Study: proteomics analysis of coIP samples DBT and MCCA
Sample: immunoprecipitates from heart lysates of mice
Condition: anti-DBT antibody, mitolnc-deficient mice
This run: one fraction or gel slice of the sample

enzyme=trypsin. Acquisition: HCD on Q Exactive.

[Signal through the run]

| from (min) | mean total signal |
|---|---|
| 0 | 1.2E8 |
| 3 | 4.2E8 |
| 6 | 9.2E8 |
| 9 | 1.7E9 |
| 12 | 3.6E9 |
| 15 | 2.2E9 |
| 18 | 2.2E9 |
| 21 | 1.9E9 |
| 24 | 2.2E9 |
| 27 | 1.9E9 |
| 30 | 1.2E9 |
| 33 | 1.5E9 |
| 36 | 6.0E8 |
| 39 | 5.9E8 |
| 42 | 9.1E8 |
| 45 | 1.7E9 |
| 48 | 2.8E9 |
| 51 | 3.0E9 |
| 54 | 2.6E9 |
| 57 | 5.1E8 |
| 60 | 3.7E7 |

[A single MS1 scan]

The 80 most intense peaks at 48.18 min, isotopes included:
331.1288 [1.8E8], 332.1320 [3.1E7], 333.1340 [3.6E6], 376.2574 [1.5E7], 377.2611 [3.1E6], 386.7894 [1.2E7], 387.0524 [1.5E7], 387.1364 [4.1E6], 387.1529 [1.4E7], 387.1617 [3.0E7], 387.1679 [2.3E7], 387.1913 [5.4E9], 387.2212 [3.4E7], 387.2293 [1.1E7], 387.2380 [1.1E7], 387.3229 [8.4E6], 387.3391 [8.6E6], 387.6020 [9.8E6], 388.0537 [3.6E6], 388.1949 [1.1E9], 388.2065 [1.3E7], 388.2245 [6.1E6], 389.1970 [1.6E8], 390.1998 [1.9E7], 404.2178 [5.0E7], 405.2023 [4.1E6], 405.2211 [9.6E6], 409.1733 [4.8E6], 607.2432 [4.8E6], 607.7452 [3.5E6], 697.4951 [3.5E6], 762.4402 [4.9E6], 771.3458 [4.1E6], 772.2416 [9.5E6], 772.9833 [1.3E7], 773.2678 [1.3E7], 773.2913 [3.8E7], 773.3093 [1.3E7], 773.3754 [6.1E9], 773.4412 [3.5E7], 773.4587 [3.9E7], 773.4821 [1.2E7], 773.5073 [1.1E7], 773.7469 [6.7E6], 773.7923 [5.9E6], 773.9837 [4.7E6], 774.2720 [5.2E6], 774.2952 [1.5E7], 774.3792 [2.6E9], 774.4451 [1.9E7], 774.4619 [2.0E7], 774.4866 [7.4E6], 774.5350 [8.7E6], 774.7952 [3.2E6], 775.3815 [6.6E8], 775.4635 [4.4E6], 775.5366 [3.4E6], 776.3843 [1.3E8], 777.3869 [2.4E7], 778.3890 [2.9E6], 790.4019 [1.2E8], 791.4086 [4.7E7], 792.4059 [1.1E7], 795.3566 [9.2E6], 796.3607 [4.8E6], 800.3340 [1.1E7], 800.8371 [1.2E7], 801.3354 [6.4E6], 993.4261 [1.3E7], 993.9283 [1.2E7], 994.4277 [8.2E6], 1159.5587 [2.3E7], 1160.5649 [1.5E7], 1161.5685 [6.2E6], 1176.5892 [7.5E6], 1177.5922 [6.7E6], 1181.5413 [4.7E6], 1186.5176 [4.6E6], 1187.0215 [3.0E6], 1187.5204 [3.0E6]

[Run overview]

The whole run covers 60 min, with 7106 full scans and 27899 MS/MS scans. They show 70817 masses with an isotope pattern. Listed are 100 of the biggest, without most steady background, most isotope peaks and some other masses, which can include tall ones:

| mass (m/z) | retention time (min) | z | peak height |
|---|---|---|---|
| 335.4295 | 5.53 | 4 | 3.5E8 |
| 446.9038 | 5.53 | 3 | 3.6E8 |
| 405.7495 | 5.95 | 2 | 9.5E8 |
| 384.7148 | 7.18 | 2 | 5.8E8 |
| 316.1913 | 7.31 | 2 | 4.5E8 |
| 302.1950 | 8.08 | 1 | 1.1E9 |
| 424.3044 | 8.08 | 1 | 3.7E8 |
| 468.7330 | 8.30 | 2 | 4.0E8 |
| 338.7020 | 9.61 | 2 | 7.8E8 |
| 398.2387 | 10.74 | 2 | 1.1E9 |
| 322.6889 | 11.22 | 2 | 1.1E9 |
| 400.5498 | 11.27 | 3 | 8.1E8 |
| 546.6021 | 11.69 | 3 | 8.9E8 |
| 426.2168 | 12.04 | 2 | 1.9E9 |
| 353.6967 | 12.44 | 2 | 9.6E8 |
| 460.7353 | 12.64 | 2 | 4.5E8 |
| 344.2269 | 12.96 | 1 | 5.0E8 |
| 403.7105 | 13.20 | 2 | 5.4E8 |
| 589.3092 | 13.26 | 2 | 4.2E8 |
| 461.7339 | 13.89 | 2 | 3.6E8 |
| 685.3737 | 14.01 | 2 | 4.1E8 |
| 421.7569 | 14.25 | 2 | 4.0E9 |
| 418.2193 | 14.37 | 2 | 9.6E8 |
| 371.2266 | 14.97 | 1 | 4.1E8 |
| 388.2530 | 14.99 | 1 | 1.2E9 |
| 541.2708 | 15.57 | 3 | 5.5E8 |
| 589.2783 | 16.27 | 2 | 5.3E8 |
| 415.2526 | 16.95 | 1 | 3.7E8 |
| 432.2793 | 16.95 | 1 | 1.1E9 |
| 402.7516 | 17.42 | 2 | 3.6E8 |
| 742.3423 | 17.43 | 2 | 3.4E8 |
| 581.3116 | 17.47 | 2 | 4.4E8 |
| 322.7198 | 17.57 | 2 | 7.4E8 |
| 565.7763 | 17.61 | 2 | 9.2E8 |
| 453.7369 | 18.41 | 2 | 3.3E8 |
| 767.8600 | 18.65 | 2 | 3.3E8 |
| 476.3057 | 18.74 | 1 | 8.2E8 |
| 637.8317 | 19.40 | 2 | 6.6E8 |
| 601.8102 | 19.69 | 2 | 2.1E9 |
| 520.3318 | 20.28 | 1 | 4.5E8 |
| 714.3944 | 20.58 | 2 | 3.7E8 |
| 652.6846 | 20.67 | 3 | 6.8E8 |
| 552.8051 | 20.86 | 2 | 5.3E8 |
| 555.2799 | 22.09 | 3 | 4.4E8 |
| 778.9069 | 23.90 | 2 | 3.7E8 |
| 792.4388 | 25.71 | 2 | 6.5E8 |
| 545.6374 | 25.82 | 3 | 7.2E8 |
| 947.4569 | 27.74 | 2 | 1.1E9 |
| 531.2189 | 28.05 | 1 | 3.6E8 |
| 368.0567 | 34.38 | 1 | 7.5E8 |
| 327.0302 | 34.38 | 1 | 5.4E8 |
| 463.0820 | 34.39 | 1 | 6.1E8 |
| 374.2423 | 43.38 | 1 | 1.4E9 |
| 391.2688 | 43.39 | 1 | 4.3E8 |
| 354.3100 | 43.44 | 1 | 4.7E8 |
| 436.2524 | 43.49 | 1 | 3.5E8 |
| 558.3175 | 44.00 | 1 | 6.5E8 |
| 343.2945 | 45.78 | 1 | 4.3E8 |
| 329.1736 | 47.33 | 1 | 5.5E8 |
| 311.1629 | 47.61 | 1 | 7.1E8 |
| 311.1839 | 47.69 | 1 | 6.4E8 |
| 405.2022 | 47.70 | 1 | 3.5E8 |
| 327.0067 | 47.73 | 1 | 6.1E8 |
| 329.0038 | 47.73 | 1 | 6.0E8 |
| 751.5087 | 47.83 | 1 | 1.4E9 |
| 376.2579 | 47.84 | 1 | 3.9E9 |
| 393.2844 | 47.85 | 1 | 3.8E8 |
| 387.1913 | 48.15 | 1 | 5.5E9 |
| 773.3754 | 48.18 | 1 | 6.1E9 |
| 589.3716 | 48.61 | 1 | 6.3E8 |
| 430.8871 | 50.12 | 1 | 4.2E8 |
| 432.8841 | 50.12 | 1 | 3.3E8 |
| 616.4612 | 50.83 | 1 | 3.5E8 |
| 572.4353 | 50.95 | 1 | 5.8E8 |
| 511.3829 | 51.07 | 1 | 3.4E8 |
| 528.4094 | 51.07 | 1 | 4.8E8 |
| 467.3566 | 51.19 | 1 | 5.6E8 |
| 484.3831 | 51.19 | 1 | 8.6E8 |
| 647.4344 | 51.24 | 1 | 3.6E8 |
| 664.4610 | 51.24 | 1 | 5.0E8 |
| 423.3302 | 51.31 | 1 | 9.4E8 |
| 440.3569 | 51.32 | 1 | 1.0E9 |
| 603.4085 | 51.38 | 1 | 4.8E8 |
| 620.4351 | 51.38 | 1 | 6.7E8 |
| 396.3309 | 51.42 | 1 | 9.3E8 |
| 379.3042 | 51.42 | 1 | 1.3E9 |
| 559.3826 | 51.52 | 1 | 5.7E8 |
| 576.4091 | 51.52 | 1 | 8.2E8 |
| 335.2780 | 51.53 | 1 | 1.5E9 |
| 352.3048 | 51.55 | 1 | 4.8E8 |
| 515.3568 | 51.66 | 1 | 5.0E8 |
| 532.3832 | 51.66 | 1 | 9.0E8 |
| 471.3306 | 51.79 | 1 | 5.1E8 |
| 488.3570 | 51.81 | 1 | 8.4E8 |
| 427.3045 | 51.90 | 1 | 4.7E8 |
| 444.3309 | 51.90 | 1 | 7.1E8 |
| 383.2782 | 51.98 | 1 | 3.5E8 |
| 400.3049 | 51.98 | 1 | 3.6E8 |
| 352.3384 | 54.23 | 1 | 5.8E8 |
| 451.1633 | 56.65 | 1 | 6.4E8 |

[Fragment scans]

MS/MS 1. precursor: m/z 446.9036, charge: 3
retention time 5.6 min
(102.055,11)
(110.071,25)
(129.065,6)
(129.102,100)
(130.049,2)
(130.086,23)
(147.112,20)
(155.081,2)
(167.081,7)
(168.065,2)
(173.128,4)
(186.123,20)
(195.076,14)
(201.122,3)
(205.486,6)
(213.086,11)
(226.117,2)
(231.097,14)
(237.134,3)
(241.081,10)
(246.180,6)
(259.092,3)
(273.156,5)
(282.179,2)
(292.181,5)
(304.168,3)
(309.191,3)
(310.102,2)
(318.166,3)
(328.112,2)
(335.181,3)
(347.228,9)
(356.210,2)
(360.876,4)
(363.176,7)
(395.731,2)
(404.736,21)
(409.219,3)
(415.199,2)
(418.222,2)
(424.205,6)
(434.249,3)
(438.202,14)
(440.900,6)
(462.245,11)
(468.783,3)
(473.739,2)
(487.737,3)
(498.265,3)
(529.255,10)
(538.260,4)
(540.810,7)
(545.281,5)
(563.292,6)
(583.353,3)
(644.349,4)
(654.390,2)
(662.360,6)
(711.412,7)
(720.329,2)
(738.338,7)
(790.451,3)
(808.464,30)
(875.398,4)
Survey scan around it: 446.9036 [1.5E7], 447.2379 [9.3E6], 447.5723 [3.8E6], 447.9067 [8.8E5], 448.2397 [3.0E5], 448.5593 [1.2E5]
Fragment matches: 147.112 (y1+) | 246.180 (y2+) | 347.228 (y3+) | 583.353 (y5+) | 292.181 (y5++) | 654.390 (y6+) | 711.412 (y7+) | 356.210 (y7++) | 808.464 (y8+) | 404.736 (y8++) | 468.783 (y9++) | 540.810 (y11++) | 360.876 (y11+++) | 259.092 (b2+) | 129.102 (y1-H2O+) | 130.086 (y1-NH3+) | 790.451 (y8-H2O+) | 395.731 (y8-H2O++) | 241.081 (b2-H2O+) | 328.112 (b3-H2O+) | 738.338 (b8-H2O+) | 875.398 (b9-H2O+) | 438.202 (b9-H2O++) | 487.737 (b10-H2O++) | 538.260 (b11-H2O++) | 102.055 (a1+) | 231.097 (a2+) | 440.900 (precursor-H2O+++) | 129.065 (internal GA) | 155.081 (internal PG) | 173.128 (internal VT-CO) | 186.123 (internal GK) | 201.122 (internal VT) | 226.117 (internal PGA) | 237.134 (internal HV) | 273.156 (internal SGK) | 363.176 (internal PGAH) | 409.219 (internal AHVT) | 462.245 (internal PGAHV) | 563.292 (internal PGAHVT) | 110.071 (Imm-H)
Suggested sequence: EESGKPGAHVTVK
Assignment confidence: firm, 99%
Not ruled out: nothing close
Protein: Heterogeneous nuclear ribonucleoproteins A2/B1 (Hnrnpa2b1, O88569)

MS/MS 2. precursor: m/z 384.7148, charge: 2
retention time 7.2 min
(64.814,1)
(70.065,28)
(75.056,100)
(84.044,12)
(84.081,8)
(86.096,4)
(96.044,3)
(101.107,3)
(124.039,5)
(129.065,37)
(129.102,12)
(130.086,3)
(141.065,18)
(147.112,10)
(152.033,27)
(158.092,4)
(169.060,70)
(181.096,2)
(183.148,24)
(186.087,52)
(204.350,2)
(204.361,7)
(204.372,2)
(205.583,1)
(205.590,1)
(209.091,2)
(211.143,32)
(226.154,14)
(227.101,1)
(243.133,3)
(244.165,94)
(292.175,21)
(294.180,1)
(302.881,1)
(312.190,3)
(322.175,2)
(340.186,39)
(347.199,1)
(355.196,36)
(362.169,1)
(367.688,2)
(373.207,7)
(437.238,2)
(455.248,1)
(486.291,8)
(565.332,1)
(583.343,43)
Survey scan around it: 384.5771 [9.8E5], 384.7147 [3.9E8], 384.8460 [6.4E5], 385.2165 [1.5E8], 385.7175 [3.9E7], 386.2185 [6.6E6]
Fragment matches: 147.112 (y1+) | 244.165 (y2+) | 373.207 (y3+) | 486.291 (y4+) | 583.343 (y5+) | 292.175 (y5++) | 186.087 (b2+) | 129.102 (y1-H2O+) | 130.086 (y1-NH3+) | 226.154 (y2-H2O+) | 355.196 (y3-H2O+) | 565.332 (y5-H2O+) | 347.199 (y6-H2O++) | 169.060 (b2-NH3+) | 158.092 (a2+) | 183.148 (internal PL-CO) | 209.091 (internal EP-H2O) | 211.143 (internal PL) | 227.101 (internal EP) | 243.133 (internal LE) | 322.175 (internal PLE-H2O) | 340.186 (internal PLE) | 437.238 (internal PLEP) | 70.065 (Imm-P) | 84.044 (Imm-E-H2O) | 84.081 (Imm-K-NH3) | 86.096 (Imm-L/I) | 101.107 (Imm-K)
Suggested sequence: GQPLEPK
Assignment confidence: firm, 99%
Not ruled out: nothing close

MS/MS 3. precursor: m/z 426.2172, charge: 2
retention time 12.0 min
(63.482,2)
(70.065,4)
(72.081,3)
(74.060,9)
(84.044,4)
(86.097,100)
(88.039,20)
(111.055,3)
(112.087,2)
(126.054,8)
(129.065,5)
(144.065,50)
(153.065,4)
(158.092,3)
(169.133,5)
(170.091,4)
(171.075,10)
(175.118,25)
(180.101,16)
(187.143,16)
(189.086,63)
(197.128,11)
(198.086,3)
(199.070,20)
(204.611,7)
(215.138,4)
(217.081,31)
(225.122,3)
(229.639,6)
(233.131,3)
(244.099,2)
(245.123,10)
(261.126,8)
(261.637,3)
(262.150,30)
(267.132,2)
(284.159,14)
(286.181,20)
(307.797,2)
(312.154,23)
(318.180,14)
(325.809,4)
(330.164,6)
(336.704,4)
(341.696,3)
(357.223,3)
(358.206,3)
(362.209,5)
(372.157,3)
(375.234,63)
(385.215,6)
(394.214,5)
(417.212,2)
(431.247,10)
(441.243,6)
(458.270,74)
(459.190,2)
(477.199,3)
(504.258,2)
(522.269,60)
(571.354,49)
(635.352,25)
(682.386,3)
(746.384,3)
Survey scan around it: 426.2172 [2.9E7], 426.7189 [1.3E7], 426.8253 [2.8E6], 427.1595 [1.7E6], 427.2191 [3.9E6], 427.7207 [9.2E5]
Fragment matches: 175.118 (y1+) | 262.150 (y2+) | 375.234 (y3+) | 522.269 (y4+) | 261.637 (y4++) | 635.352 (y5+) | 318.180 (y5++) | 217.081 (b2+) | 330.164 (b3+) | 477.199 (b4+) | 158.092 (y1-NH3+) | 245.123 (y2-NH3+) | 357.223 (y3-H2O+) | 358.206 (y3-NH3+) | 458.270 (y4-CH4SO+) | 504.258 (y4-H2O+) | 229.639 (y4-CH4SO++) | 571.354 (y5-CH4SO+) | 286.181 (y5-CH4SO++) | 199.070 (b2-H2O+) | 312.154 (b3-H2O+) | 459.190 (b4-H2O+) | 88.039 (a1+) | 189.086 (a2+) | 394.214 (precursor-CH4SO++) | 417.212 (precursor-H2O++) | 187.143 (internal TL-CO) | 197.128 (internal TL-H2O) | 215.138 (internal TL) | 233.131 (internal LM[Oxidation]-CO) | 261.126 (internal LM[Oxidation]) | 74.060 (Imm-T) | 86.097 (Imm-L/I) | 112.087 (Imm-R-NH3)
Suggested sequence: DTLM[Oxidation]ISR
Assignment confidence: firm, 99%
Not ruled out: nothing close

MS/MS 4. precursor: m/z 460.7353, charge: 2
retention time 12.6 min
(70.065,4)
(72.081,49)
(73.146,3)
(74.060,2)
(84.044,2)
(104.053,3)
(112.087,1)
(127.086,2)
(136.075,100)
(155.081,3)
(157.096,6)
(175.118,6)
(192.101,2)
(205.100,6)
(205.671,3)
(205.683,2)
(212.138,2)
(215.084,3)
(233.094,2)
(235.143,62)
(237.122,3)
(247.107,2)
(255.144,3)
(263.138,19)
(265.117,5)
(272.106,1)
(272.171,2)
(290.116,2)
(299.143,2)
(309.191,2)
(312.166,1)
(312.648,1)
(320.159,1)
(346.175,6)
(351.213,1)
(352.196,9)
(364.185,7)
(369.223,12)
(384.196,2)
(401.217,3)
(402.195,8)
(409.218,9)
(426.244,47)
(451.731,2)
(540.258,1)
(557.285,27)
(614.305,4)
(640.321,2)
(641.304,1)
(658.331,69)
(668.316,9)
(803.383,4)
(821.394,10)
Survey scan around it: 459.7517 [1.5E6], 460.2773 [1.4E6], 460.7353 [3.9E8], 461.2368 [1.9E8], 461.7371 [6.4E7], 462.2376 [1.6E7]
Fragment matches: 175.118 (y1+) | 272.171 (y2+) | 369.223 (y3+) | 426.244 (y4+) | 557.285 (y5+) | 658.331 (y6+) | 821.394 (y7+) | 263.138 (b2+) | 364.185 (b3+) | 255.144 (y2-NH3+) | 351.213 (y3-H2O+) | 352.196 (y3-NH3+) | 409.218 (y4-NH3+) | 540.258 (y5-NH3+) | 640.321 (y6-H2O+) | 641.304 (y6-NH3+) | 803.383 (y7-H2O+) | 402.195 (y7-H2O++) | 346.175 (b3-H2O+) | 235.143 (a2+) | 451.731 (precursor-H2O++) | 127.086 (internal GP-CO) | 155.081 (internal GP) | 205.100 (internal TM-CO) | 215.084 (internal TM-H2O) | 233.094 (internal TM) | 237.122 (internal YT-CO) | 247.107 (internal YT-H2O) | 265.117 (internal YT) | 272.106 (internal TMG-H2O) | 290.116 (internal TMG) | 70.065 (Imm-P) | 72.081 (Imm-V) | 74.060 (Imm-T) | 104.053 (Imm-M) | 112.087 (Imm-R-NH3) | 136.075 (Imm-Y)
Suggested sequence: VYTMGPPR
Assignment confidence: firm, 99%
Not ruled out: nothing close

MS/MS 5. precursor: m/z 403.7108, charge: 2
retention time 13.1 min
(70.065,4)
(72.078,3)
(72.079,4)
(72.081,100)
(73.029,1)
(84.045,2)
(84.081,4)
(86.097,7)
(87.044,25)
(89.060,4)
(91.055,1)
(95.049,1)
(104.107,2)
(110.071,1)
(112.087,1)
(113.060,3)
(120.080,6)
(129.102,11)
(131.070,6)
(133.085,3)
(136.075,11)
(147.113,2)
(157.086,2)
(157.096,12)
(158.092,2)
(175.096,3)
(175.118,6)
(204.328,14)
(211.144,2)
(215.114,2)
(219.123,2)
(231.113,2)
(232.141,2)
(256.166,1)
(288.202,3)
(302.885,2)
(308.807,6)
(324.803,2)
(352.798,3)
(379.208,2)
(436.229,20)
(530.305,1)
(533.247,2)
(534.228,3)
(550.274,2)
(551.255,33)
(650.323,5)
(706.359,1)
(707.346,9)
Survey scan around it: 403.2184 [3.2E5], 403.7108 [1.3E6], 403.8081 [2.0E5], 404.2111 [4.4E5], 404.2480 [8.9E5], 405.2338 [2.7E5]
Fragment matches: 175.118 (y1+) | 232.141 (y2+) | 379.208 (y3+) | 436.229 (y4+) | 551.255 (y5+) | 650.323 (y6+) | 707.346 (y7+) | 157.096 (b2+) | 256.166 (b3+) | 158.092 (y1-NH3+) | 215.114 (y2-NH3+) | 534.228 (y5-NH3+) | 129.102 (a2+) | 72.081 (Imm-V) | 112.087 (Imm-R-NH3) | 120.080 (Imm-F)
Suggested sequence: VGVN[Deamidated]GFGR
Assignment confidence: firm, 99%
Not ruled out: nothing close
Protein: Glyceraldehyde-3-phosphate dehydrogenase (Gapdh, P16858)

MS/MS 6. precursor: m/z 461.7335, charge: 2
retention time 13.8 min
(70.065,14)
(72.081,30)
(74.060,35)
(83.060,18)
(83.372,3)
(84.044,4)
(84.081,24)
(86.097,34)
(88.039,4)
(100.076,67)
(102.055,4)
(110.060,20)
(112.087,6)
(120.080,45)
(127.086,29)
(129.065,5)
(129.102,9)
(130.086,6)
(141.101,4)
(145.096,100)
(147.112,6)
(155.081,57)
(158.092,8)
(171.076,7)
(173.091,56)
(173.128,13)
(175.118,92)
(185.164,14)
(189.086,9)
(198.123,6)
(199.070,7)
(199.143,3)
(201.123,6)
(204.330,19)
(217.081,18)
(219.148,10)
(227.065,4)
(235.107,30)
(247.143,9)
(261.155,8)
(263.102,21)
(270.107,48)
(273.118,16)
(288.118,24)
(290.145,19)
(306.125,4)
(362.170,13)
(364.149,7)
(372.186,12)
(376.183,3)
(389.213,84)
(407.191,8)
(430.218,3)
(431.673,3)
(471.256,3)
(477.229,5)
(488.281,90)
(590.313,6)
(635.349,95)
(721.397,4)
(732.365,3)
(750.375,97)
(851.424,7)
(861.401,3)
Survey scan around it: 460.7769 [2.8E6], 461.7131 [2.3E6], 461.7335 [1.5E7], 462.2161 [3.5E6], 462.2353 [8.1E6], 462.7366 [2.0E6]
Fragment matches: 175.118 (y1+) | 290.145 (y2+) | 389.213 (y3+) | 488.281 (y4+) | 635.349 (y5+) | 750.375 (y6+) | 851.424 (y7+) | 173.091 (b2+) | 288.118 (b3+) | 158.092 (y1-NH3+) | 273.118 (y2-NH3+) | 372.186 (y3-NH3+) | 471.256 (y4-NH3+) | 732.365 (y6-H2O+) | 155.081 (b2-H2O+) | 270.107 (b3-H2O+) | 145.096 (a2+) | 189.086 (internal TD-CO) | 199.070 (internal TD-H2O) | 199.143 (internal VV) | 217.081 (internal TD) | 219.148 (internal FV-CO) | 235.107 (internal DF-CO) | 247.143 (internal FV) | 263.102 (internal DF) | 362.170 (internal DFV) | 364.149 (internal TDF) | 72.081 (Imm-V) | 74.060 (Imm-T) | 88.039 (Imm-D) | 112.087 (Imm-R-NH3) | 120.080 (Imm-F)
Suggested sequence: ATDFVVDR
Assignment confidence: firm, 99%
Not ruled out: nothing close
Protein: Isocitrate dehydrogenase [NADP], mitochondrial (Idh2, P54071)

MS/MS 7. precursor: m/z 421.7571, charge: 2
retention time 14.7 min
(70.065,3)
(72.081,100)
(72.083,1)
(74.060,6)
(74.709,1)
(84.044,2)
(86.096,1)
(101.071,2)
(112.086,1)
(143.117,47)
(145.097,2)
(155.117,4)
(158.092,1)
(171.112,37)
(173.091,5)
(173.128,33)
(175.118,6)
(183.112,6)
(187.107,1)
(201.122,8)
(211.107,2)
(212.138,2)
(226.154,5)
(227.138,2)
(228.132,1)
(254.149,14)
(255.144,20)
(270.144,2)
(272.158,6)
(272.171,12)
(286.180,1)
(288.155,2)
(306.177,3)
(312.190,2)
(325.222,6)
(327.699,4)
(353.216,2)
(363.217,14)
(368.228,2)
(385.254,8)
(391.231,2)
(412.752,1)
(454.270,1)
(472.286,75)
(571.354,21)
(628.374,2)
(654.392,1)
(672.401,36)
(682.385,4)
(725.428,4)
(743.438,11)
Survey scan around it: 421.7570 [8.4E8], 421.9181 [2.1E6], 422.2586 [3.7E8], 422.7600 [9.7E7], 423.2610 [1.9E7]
Fragment matches: 175.118 (y1+) | 272.171 (y2+) | 385.254 (y3+) | 472.286 (y4+) | 286.180 (y5++) | 672.401 (y6+) | 743.438 (y7+) | 171.112 (b2+) | 272.158 (b3+) | 158.092 (y1-NH3+) | 255.144 (y2-NH3+) | 368.228 (y3-NH3+) | 228.132 (y4-NH3++) | 654.392 (y6-H2O+) | 327.699 (y6-H2O++) | 725.428 (y7-H2O+) | 363.217 (y7-H2O++) | 254.149 (b3-H2O+) | 353.216 (b4-H2O+) | 143.117 (a2+) | 412.752 (precursor-H2O++) | 145.097 (internal AT-CO) | 173.091 (internal AT) | 173.128 (internal TV-CO) | 183.112 (internal TV-H2O) | 187.107 (internal VS) | 201.122 (internal TV) | 270.144 (internal TVS-H2O) | 288.155 (internal TVS) | 70.065 (Imm-P) | 72.081 (Imm-V) | 74.060 (Imm-T) | 86.096 (Imm-L/I) | 112.086 (Imm-R-NH3)
Suggested sequence: VATVSLPR
Assignment confidence: firm, 99%
Not ruled out: nothing close
Protein: Trypsin (P00761, Sus scrofa), a common contaminant

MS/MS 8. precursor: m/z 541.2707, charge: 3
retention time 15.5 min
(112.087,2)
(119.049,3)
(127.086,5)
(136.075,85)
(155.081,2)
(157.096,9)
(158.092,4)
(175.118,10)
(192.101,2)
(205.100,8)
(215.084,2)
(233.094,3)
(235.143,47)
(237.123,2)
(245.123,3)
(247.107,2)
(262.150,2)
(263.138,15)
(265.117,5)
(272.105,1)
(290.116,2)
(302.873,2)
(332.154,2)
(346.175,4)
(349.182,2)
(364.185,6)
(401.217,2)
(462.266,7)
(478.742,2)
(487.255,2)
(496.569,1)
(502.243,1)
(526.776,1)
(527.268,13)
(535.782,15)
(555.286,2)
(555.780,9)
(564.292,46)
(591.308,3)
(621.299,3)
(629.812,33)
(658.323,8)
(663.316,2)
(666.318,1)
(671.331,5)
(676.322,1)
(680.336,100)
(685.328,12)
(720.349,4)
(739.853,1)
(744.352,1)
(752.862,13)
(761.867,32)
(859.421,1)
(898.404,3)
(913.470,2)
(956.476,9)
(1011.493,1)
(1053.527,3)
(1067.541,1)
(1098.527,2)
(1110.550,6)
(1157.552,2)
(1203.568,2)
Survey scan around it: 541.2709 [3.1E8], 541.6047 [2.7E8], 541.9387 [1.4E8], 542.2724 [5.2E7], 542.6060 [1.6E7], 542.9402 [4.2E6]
Against scan 4, the neutral mass is about 701.33 Da heavier. The peaks in common include that scan's b2+, b3+ and y1+.
Fragment matches: 175.118 (y1+) | 262.150 (y2+) | 349.182 (y3+) | 462.266 (y4+) | 591.308 (y5+) | 720.349 (y6+) | 487.255 (y8++) | 535.782 (y9++) | 564.292 (y10++) | 629.812 (y11++) | 680.336 (y12++) | 761.867 (y13++) | 263.138 (b2+) | 364.185 (b3+) | 158.092 (y1-NH3+) | 245.123 (y2-NH3+) | 332.154 (y3-NH3+) | 859.421 (y7-NH3+) | 956.476 (y8-NH3+) | 478.742 (y8-NH3++) | 1053.527 (y9-NH3+) | 526.776 (y9-H2O++) | 527.268 (y9-NH3++) | 1110.550 (y10-NH3+) | 555.286 (y10-H2O++) | 555.780 (y10-NH3++) | 621.299 (y11-NH3++) | 671.331 (y12-H2O++) | 752.862 (y13-H2O++) | 346.175 (b3-H2O+) | 235.143 (a2+) | 127.086 (internal GP-CO) | 155.081 (internal GP) | 205.100 (internal TM-CO) | 215.084 (internal TM-H2O) | 233.094 (internal TM) | 237.123 (internal YT-CO) | 247.107 (internal YT-H2O) | 265.117 (internal YT) | 272.105 (internal TMG-H2O) | 290.116 (internal TMG) | 112.087 (Imm-R-NH3) | 136.075 (Imm-Y)
Suggested sequence: VYTMGPPREELSSR
Assignment confidence: firm, 99%
Not ruled out: nothing close

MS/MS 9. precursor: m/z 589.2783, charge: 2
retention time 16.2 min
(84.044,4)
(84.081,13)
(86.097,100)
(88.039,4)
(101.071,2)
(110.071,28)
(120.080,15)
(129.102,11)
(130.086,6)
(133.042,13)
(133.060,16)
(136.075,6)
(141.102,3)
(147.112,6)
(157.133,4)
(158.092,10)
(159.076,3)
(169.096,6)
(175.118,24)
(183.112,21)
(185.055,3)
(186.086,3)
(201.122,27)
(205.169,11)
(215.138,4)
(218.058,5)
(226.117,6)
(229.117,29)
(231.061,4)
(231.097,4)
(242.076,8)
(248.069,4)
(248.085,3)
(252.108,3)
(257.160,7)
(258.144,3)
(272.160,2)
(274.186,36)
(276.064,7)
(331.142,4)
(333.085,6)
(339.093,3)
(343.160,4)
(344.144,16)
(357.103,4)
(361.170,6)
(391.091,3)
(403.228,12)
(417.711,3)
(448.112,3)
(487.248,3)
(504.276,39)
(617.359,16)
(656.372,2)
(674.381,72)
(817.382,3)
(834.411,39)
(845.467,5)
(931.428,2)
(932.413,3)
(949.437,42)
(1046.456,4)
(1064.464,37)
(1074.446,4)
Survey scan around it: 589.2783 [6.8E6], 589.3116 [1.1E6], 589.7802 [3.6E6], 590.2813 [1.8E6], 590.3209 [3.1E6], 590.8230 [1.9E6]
Fragment matches: 175.118 (y1+) | 274.186 (y2+) | 403.228 (y3+) | 504.276 (y4+) | 617.359 (y5+) | 674.381 (y6+) | 834.411 (y7+) | 417.711 (y7++) | 949.437 (y8+) | 1064.464 (y9+) | 229.117 (b2+) | 344.144 (b3+) | 158.092 (y1-NH3+) | 257.160 (y2-NH3+) | 487.248 (y4-NH3+) | 656.372 (y6-H2O+) | 817.382 (y7-NH3+) | 931.428 (y8-H2O+) | 932.413 (y8-NH3+) | 1046.456 (y9-H2O+) | 201.122 (a2+) | 215.138 (internal LT) | 218.058 (internal C[Carbamidomethyl]G) | 231.061 (internal DD) | 231.097 (internal TE) | 248.069 (internal DC[Carbamidomethyl]-CO) | 272.160 (internal GLT) | 276.064 (internal DC[Carbamidomethyl]) | 331.142 (internal C[Carbamidomethyl]GL) | 333.085 (internal DC[Carbamidomethyl]G) | 391.091 (internal DDC[Carbamidomethyl]) | 448.112 (internal DDC[Carbamidomethyl]G) | 84.044 (Imm-E-H2O) | 86.097 (Imm-L/I) | 88.039 (Imm-D) | 133.042 (Imm-C(cam))
Suggested sequence: LDDC[Carbamidomethyl]GLTEVR
Assignment confidence: firm, 99%
Not ruled out: nothing close
Protein: Ribonuclease inhibitor (Rnh1, Q91VI7)

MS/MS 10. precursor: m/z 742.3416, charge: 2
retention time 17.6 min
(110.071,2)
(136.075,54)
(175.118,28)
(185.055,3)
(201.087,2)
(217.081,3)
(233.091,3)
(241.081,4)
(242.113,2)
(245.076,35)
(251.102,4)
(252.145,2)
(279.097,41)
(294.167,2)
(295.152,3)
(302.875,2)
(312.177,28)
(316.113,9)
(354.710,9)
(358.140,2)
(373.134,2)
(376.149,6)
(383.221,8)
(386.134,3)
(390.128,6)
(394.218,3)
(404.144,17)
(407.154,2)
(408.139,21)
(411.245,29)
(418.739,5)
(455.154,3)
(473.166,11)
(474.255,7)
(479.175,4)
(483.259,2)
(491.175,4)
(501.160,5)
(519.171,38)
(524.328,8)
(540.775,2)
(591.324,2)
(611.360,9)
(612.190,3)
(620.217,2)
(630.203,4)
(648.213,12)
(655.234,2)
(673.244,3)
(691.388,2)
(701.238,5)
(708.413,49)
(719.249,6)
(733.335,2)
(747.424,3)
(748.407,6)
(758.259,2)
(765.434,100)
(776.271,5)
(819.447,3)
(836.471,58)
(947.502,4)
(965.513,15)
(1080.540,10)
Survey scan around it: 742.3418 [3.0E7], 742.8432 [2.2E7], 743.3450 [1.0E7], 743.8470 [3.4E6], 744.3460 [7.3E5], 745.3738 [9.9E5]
Fragment matches: 175.118 (y1+) | 312.177 (y2+) | 411.245 (y3+) | 524.328 (y4+) | 611.360 (y5+) | 708.413 (y6+) | 354.710 (y6++) | 765.434 (y7+) | 383.221 (y7++) | 836.471 (y8+) | 418.739 (y8++) | 965.513 (y9+) | 483.259 (y9++) | 1080.540 (y10+) | 540.775 (y10++) | 241.081 (b2+) | 404.144 (b3+) | 519.171 (b4+) | 648.213 (b5+) | 719.249 (b6+) | 776.271 (b7+) | 294.167 (y2-H2O+) | 295.152 (y2-NH3+) | 394.218 (y3-NH3+) | 691.388 (y6-NH3+) | 747.424 (y7-H2O+) | 748.407 (y7-NH3+) | 819.447 (y8-NH3+) | 947.502 (y9-H2O+) | 474.255 (y9-H2O++) | 386.134 (b3-H2O+) | 501.160 (b4-H2O+) | 630.203 (b5-H2O+) | 701.238 (b6-H2O+) | 758.259 (b7-H2O+) | 376.149 (a3+) | 491.175 (a4+) | 620.217 (a5+) | 733.335 (precursor-H2O++) | 201.087 (internal EA) | 217.081 (internal DE-CO) | 242.113 (internal GPS) | 245.076 (internal DE) | 251.102 (internal YD-CO) | 279.097 (internal YD) | 316.113 (internal DEA) | 373.134 (internal DEAG) | 390.128 (internal EYD-H2O) | 408.139 (internal EYD) | 479.175 (internal YDEA) | 110.071 (Imm-H) | 136.075 (Imm-Y)
Suggested sequence: [Gln->pyro-Glu]-QEYDEAGPSIVHR
Assignment confidence: firm, 99%
Not ruled out: nothing close
Protein: Actin, aortic smooth muscle (Acta2, P62737) (or a close relative)

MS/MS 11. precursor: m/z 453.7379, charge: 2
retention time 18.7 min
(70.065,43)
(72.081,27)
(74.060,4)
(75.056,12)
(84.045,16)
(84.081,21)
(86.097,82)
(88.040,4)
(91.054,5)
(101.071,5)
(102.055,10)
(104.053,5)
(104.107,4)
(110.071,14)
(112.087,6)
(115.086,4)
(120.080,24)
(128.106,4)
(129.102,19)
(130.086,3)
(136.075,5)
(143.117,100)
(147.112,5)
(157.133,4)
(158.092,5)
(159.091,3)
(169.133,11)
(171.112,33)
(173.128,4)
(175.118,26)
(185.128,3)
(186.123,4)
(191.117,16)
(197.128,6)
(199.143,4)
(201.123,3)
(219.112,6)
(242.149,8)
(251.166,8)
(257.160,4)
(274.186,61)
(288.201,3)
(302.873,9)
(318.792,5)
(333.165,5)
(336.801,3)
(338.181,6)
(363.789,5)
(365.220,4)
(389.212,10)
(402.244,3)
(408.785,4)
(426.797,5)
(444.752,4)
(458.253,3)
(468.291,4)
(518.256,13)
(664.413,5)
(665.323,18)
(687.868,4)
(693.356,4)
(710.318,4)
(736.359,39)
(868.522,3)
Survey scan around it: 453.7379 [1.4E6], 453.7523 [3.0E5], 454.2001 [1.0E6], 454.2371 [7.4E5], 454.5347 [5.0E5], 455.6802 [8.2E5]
Fragment matches: 175.118 (y1+) | 274.186 (y2+) | 665.323 (y5+) | 333.165 (y5++) | 736.359 (y6+) | 171.112 (b2+) | 242.149 (b3+) | 389.212 (b4+) | 518.256 (b5+) | 158.092 (y1-NH3+) | 257.160 (y2-NH3+) | 143.117 (a2+) | 157.133 (internal IA-CO) | 185.128 (internal IA) | 191.117 (internal AF-CO) | 219.112 (internal AF) | 72.081 (Imm-V) | 84.045 (Imm-E-H2O) | 86.097 (Imm-L/I) | 88.040 (Imm-D) | 102.055 (Imm-E) | 112.087 (Imm-R-NH3) | 120.080 (Imm-F)
Suggested sequence: GIAFEDVR
Assignment confidence: firm, 99%
Not ruled out: nothing close
Protein: Medium-chain specific acyl-CoA dehydrogenase, mitochondrial (Acadm, P45952)

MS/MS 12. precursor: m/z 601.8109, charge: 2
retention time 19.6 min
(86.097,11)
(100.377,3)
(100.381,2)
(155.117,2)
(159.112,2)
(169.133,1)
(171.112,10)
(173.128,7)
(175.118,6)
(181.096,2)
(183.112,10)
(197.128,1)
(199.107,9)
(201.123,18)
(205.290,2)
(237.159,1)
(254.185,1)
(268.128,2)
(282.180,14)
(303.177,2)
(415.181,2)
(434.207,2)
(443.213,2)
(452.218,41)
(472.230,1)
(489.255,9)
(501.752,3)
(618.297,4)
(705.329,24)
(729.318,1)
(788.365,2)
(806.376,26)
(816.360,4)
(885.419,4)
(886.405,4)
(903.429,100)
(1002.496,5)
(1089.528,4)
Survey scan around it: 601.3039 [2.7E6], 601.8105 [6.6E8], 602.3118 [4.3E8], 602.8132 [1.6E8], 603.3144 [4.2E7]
Fragment matches: 175.118 (y1+) | 303.177 (y2+) | 489.255 (y3+) | 618.297 (y4+) | 705.329 (y5+) | 806.376 (y6+) | 903.429 (y7+) | 452.218 (y7++) | 1002.496 (y8+) | 501.752 (y8++) | 1089.528 (y9+) | 201.123 (b2+) | 472.230 (y3-NH3+) | 788.365 (y6-H2O+) | 885.419 (y7-H2O+) | 886.405 (y7-NH3+) | 443.213 (y7-H2O++) | 183.112 (b2-H2O+) | 282.180 (b3-H2O+) | 173.128 (a2+) | 169.133 (internal VP-CO) | 171.112 (internal PT-CO) | 181.096 (internal PT-H2O) | 197.128 (internal VP) | 199.107 (internal PT) | 415.181 (internal PTSE) | 729.318 (internal PTSEWQ) | 86.097 (Imm-L/I)
Suggested sequence: LSVPTSEWQR
Assignment confidence: firm, 99%
Not ruled out: nothing close

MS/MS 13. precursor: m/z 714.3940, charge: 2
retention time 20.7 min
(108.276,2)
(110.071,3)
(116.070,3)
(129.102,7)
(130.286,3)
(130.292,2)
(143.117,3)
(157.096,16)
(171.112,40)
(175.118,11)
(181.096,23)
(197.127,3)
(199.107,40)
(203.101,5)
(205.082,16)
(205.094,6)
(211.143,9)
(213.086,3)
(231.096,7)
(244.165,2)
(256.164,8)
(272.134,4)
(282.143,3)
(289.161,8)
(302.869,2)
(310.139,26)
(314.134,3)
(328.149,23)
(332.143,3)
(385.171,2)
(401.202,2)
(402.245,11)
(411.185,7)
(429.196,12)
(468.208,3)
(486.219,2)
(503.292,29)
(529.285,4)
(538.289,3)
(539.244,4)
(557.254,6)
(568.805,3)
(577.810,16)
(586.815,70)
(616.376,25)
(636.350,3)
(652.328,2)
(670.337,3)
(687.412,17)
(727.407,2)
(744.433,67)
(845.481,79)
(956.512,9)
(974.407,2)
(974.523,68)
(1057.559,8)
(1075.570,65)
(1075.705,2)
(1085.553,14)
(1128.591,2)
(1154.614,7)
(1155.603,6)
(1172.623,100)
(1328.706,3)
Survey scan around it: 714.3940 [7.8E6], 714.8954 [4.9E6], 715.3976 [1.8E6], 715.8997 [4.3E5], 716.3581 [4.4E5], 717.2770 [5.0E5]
Fragment matches: 175.118 (y1+) | 289.161 (y2+) | 402.245 (y3+) | 503.292 (y4+) | 616.376 (y5+) | 687.412 (y6+) | 744.433 (y7+) | 845.481 (y8+) | 974.523 (y9+) | 1075.570 (y10+) | 538.289 (y10++) | 1172.623 (y11+) | 586.815 (y11++) | 636.350 (y12++) | 1328.706 (y13+) | 157.096 (b2+) | 256.164 (b3+) | 272.134 (y2-NH3+) | 727.407 (y7-NH3+) | 956.512 (y9-H2O+) | 1057.559 (y10-H2O+) | 529.285 (y10-H2O++) | 1154.614 (y11-H2O+) | 1155.603 (y11-NH3+) | 577.810 (y11-H2O++) | 129.102 (a2+) | 171.112 (internal PT-CO) | 181.096 (internal PT-H2O) | 197.127 (internal VP) | 199.107 (internal PT) | 203.101 (internal TE-CO) | 213.086 (internal TE-H2O) | 231.096 (internal TE) | 310.139 (internal PTE-H2O) | 314.134 (internal TET-H2O) | 328.149 (internal PTE) | 332.143 (internal TET) | 429.196 (internal PTET) | 486.219 (internal PTETG) | 557.254 (internal PTETGA)
Suggested sequence: VGVPTETGALTLNR
Assignment confidence: firm, 99%
Not ruled out: nothing close
Protein: 3-ketoacyl-CoA thiolase, mitochondrial (Acaa2, Q8BWT1)

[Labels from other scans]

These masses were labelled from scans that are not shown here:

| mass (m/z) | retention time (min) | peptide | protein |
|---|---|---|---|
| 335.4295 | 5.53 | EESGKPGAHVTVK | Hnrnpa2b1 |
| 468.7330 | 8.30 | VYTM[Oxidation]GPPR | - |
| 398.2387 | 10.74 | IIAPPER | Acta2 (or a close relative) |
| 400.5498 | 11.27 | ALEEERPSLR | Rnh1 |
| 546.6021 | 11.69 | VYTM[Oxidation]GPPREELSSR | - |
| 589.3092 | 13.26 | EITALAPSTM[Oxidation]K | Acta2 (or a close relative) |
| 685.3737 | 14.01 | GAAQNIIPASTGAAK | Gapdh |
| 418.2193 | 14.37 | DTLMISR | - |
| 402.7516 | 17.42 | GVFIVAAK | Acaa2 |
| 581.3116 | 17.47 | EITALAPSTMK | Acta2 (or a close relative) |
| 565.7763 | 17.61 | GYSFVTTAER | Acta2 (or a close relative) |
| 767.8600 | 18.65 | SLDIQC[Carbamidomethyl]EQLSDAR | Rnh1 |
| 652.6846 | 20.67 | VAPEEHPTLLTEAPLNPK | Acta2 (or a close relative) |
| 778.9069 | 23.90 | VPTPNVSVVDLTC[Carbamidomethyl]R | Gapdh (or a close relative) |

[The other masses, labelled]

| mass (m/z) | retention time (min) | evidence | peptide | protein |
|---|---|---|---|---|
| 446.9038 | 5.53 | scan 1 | EESGKPGAHVTVK | Hnrnpa2b1 |
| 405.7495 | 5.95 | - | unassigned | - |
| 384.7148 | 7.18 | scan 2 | GQPLEPK | - |
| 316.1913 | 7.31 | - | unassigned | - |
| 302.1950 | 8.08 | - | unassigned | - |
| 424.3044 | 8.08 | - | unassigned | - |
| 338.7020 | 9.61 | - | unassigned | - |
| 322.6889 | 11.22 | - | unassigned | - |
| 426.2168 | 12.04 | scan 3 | DTLM[Oxidation]ISR | - |
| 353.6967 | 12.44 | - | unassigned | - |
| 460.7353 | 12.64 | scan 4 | VYTMGPPR | - |
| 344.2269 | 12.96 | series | likely a PEG-type polymer or detergent, one of a series 44.026 Da apart in neutral mass | - |
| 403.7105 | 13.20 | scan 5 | VGVN[Deamidated]GFGR | Gapdh |
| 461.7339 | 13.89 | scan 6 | ATDFVVDR | Idh2 |
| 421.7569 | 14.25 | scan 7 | VATVSLPR | Trypsin (P00761) of Sus scrofa, a contaminant |
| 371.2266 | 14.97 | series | likely a PEG-type polymer or detergent, one of a series 44.026 Da apart in neutral mass | - |
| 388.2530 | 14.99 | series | likely a PEG-type polymer or detergent, one of a series 44.026 Da apart in neutral mass | - |
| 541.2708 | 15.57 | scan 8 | VYTMGPPREELSSR | - |
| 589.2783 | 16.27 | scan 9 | LDDC[Carbamidomethyl]GLTEVR | Rnh1 |
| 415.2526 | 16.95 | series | likely a PEG-type polymer or detergent, one of a series 44.026 Da apart in neutral mass | - |
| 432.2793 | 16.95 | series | likely a PEG-type polymer or detergent, one of a series 44.026 Da apart in neutral mass | - |
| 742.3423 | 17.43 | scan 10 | [Gln->pyro-Glu]-QEYDEAGPSIVHR | Acta2 (or a close relative) |
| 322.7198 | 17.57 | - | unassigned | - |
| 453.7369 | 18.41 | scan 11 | GIAFEDVR | Acadm |
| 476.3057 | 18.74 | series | likely a PEG-type polymer or detergent, one of a series 44.026 Da apart in neutral mass | - |
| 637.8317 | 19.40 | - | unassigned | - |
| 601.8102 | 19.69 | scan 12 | LSVPTSEWQR | - |
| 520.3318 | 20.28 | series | likely a PEG-type polymer or detergent, one of a series 44.026 Da apart in neutral mass | - |
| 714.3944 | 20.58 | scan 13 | VGVPTETGALTLNR | Acaa2 |
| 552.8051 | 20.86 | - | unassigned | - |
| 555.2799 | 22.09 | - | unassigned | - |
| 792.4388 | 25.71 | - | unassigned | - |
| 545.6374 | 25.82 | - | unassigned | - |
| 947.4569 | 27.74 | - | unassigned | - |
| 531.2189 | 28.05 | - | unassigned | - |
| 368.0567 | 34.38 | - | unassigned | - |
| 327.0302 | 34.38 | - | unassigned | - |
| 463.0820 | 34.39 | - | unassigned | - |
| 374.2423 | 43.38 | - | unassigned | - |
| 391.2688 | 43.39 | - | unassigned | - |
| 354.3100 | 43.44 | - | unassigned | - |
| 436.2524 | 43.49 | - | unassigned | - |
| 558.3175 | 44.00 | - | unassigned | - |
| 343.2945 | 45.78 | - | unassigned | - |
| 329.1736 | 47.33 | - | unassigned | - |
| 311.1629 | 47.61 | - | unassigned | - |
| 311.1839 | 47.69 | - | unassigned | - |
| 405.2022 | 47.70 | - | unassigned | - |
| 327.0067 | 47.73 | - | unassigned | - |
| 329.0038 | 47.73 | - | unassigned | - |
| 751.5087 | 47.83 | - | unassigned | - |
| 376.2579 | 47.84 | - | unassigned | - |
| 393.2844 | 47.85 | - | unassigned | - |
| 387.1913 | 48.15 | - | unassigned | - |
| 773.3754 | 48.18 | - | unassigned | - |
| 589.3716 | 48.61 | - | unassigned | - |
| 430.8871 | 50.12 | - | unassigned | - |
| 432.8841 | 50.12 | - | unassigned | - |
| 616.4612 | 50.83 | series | likely a PEG-type polymer or detergent, one of a series 44.026 Da apart in neutral mass | - |
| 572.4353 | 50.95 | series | likely a PEG-type polymer or detergent, one of a series 44.026 Da apart in neutral mass | - |
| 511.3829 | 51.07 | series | likely a PEG-type polymer or detergent, one of a series 44.026 Da apart in neutral mass | - |
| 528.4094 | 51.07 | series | likely a PEG-type polymer or detergent, one of a series 44.026 Da apart in neutral mass | - |
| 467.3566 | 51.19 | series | likely a PEG-type polymer or detergent, one of a series 44.026 Da apart in neutral mass | - |
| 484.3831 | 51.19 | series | likely a PEG-type polymer or detergent, one of a series 44.026 Da apart in neutral mass | - |
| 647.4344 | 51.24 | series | likely a PEG-type polymer or detergent, one of a series 44.026 Da apart in neutral mass | - |
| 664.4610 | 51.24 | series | likely a PEG-type polymer or detergent, one of a series 44.026 Da apart in neutral mass | - |
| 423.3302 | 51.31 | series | likely a PEG-type polymer or detergent, one of a series 44.026 Da apart in neutral mass | - |
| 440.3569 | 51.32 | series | likely a PEG-type polymer or detergent, one of a series 44.026 Da apart in neutral mass | - |
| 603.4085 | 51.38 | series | likely a PEG-type polymer or detergent, one of a series 44.026 Da apart in neutral mass | - |
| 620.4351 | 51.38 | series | likely a PEG-type polymer or detergent, one of a series 44.026 Da apart in neutral mass | - |
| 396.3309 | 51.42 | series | likely a PEG-type polymer or detergent, one of a series 44.026 Da apart in neutral mass | - |
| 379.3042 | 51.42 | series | likely a PEG-type polymer or detergent, one of a series 44.026 Da apart in neutral mass | - |
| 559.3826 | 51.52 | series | likely a PEG-type polymer or detergent, one of a series 44.026 Da apart in neutral mass | - |
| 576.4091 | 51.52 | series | likely a PEG-type polymer or detergent, one of a series 44.026 Da apart in neutral mass | - |
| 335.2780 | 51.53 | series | likely a PEG-type polymer or detergent, one of a series 44.026 Da apart in neutral mass | - |
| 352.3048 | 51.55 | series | likely a PEG-type polymer or detergent, one of a series 44.026 Da apart in neutral mass | - |
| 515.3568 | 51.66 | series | likely a PEG-type polymer or detergent, one of a series 44.026 Da apart in neutral mass | - |
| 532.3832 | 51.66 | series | likely a PEG-type polymer or detergent, one of a series 44.026 Da apart in neutral mass | - |
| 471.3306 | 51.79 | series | likely a PEG-type polymer or detergent, one of a series 44.026 Da apart in neutral mass | - |
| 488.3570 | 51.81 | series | likely a PEG-type polymer or detergent, one of a series 44.026 Da apart in neutral mass | - |
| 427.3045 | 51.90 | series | likely a PEG-type polymer or detergent, one of a series 44.026 Da apart in neutral mass | - |
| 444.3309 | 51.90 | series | likely a PEG-type polymer or detergent, one of a series 44.026 Da apart in neutral mass | - |
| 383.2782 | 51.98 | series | likely a PEG-type polymer or detergent, one of a series 44.026 Da apart in neutral mass | - |
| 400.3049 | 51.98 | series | likely a PEG-type polymer or detergent, one of a series 44.026 Da apart in neutral mass | - |
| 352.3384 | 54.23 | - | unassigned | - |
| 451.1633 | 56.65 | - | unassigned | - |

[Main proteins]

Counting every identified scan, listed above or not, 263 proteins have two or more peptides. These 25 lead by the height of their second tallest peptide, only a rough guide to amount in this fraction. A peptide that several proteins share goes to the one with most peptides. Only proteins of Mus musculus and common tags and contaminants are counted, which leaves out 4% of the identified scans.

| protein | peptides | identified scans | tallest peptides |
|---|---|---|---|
| Actin, aortic smooth muscle (Acta2, P62737) (or a close relative) | 32 | 134 | 1.1E9 9.2E8 7.4E8 |
| Ribonuclease inhibitor (Rnh1, Q91VI7) | 10 | 59 | 8.1E8 5.3E8 4.1E8 |
| Glyceraldehyde-3-phosphate dehydrogenase (Gapdh, P16858) | 27 | 141 | 5.4E8 4.1E8 3.8E8 |
| 3-ketoacyl-CoA thiolase, mitochondrial (Acaa2, Q8BWT1) | 31 | 134 | 3.7E8 3.6E8 2.5E8 |
| Isocitrate dehydrogenase [NADP], mitochondrial (Idh2, P54071) | 29 | 132 | 3.6E8 3.5E8 2.7E8 |
| Heterogeneous nuclear ribonucleoproteins A2/B1 (Hnrnpa2b1, O88569) | 31 | 120 | 3.6E8 2.7E8 1.8E8 |
| Medium-chain specific acyl-CoA dehydrogenase, mitochondrial (Acadm, P45952) | 26 | 108 | 3.3E8 2.5E8 2.2E8 |
| 2-oxoisovalerate dehydrogenase subunit alpha, mitochondrial (Bckdha, P50136) | 27 | 108 | 2.1E8 1.7E8 1.2E8 |
| Acetyl-CoA acetyltransferase, mitochondrial (Acat1, Q8QZT1) | 21 | 58 | 1.5E8 1.5E8 1.2E8 |
| Lipoamide acyltransferase component of branched-chain alpha-keto acid dehydrogenase complex, mitochondrial (Dbt, P53395) | 28 | 113 | 1.3E8 1.3E8 1.2E8 |
| Keratin, type II cytoskeletal 1 (KRT1, P04264, Homo sapiens), a common contaminant | 41 | 100 | 1.5E8 1.2E8 1.1E8 |
| Albumin (ALB, P02769, Bos taurus), a common contaminant | 45 | 93 | 1.5E8 1.2E8 9.6E7 |
| Heterogeneous nuclear ribonucleoprotein A3 (Hnrnpa3, Q8BG05) | 30 | 100 | 2.0E8 1.1E8 7.5E7 |
| Keratin, type I cytoskeletal 10 (KRT10, P13645, Homo sapiens), a common contaminant | 32 | 71 | 1.6E8 1.1E8 1.0E8 |
| Heterogeneous nuclear ribonucleoprotein D0 (Hnrnpd, Q60668) | 19 | 47 | 1.2E8 1.0E8 1.0E8 |
| Cytochrome b-c1 complex subunit 2, mitochondrial (Uqcrc2, Q9DB77) | 23 | 70 | 1.1E8 9.3E7 8.3E7 |
| Isocitrate dehydrogenase [NAD] subunit, mitochondrial (Idh3b, Q91VA7) | 24 | 66 | 1.1E8 9.1E7 8.5E7 |
| Long-chain specific acyl-CoA dehydrogenase, mitochondrial (Acadl, P51174) | 24 | 76 | 8.8E7 8.6E7 8.5E7 |
| Elongation factor Tu, mitochondrial (Tufm, Q8BFR5) | 27 | 62 | 1.1E8 8.4E7 6.0E7 |
| 2-oxoisovalerate dehydrogenase subunit beta, mitochondrial (Bckdhb, Q6P3A8) | 16 | 52 | 1.0E8 7.0E7 6.4E7 |
| Keratin, type II cytoskeletal 2 epidermal (KRT2, P35908, Homo sapiens), a common contaminant | 35 | 50 | 7.7E7 6.0E7 5.4E7 |
| Trifunctional enzyme subunit beta, mitochondrial (Hadhb, Q99JY0) | 26 | 52 | 6.8E7 4.5E7 4.3E7 |
| Heterogeneous nuclear ribonucleoproteins C1/C2 (Hnrnpc, Q9Z204) | 17 | 40 | 4.7E7 4.5E7 3.6E7 |
| Succinate--CoA ligase [ADP-forming] subunit beta, mitochondrial (Sucla2, Q9Z2I9) | 22 | 36 | 5.1E7 4.5E7 4.0E7 |
| ADP/ATP translocase 1 (Slc25a4, P48962) | 21 | 34 | 6.2E7 4.4E7 3.2E7 |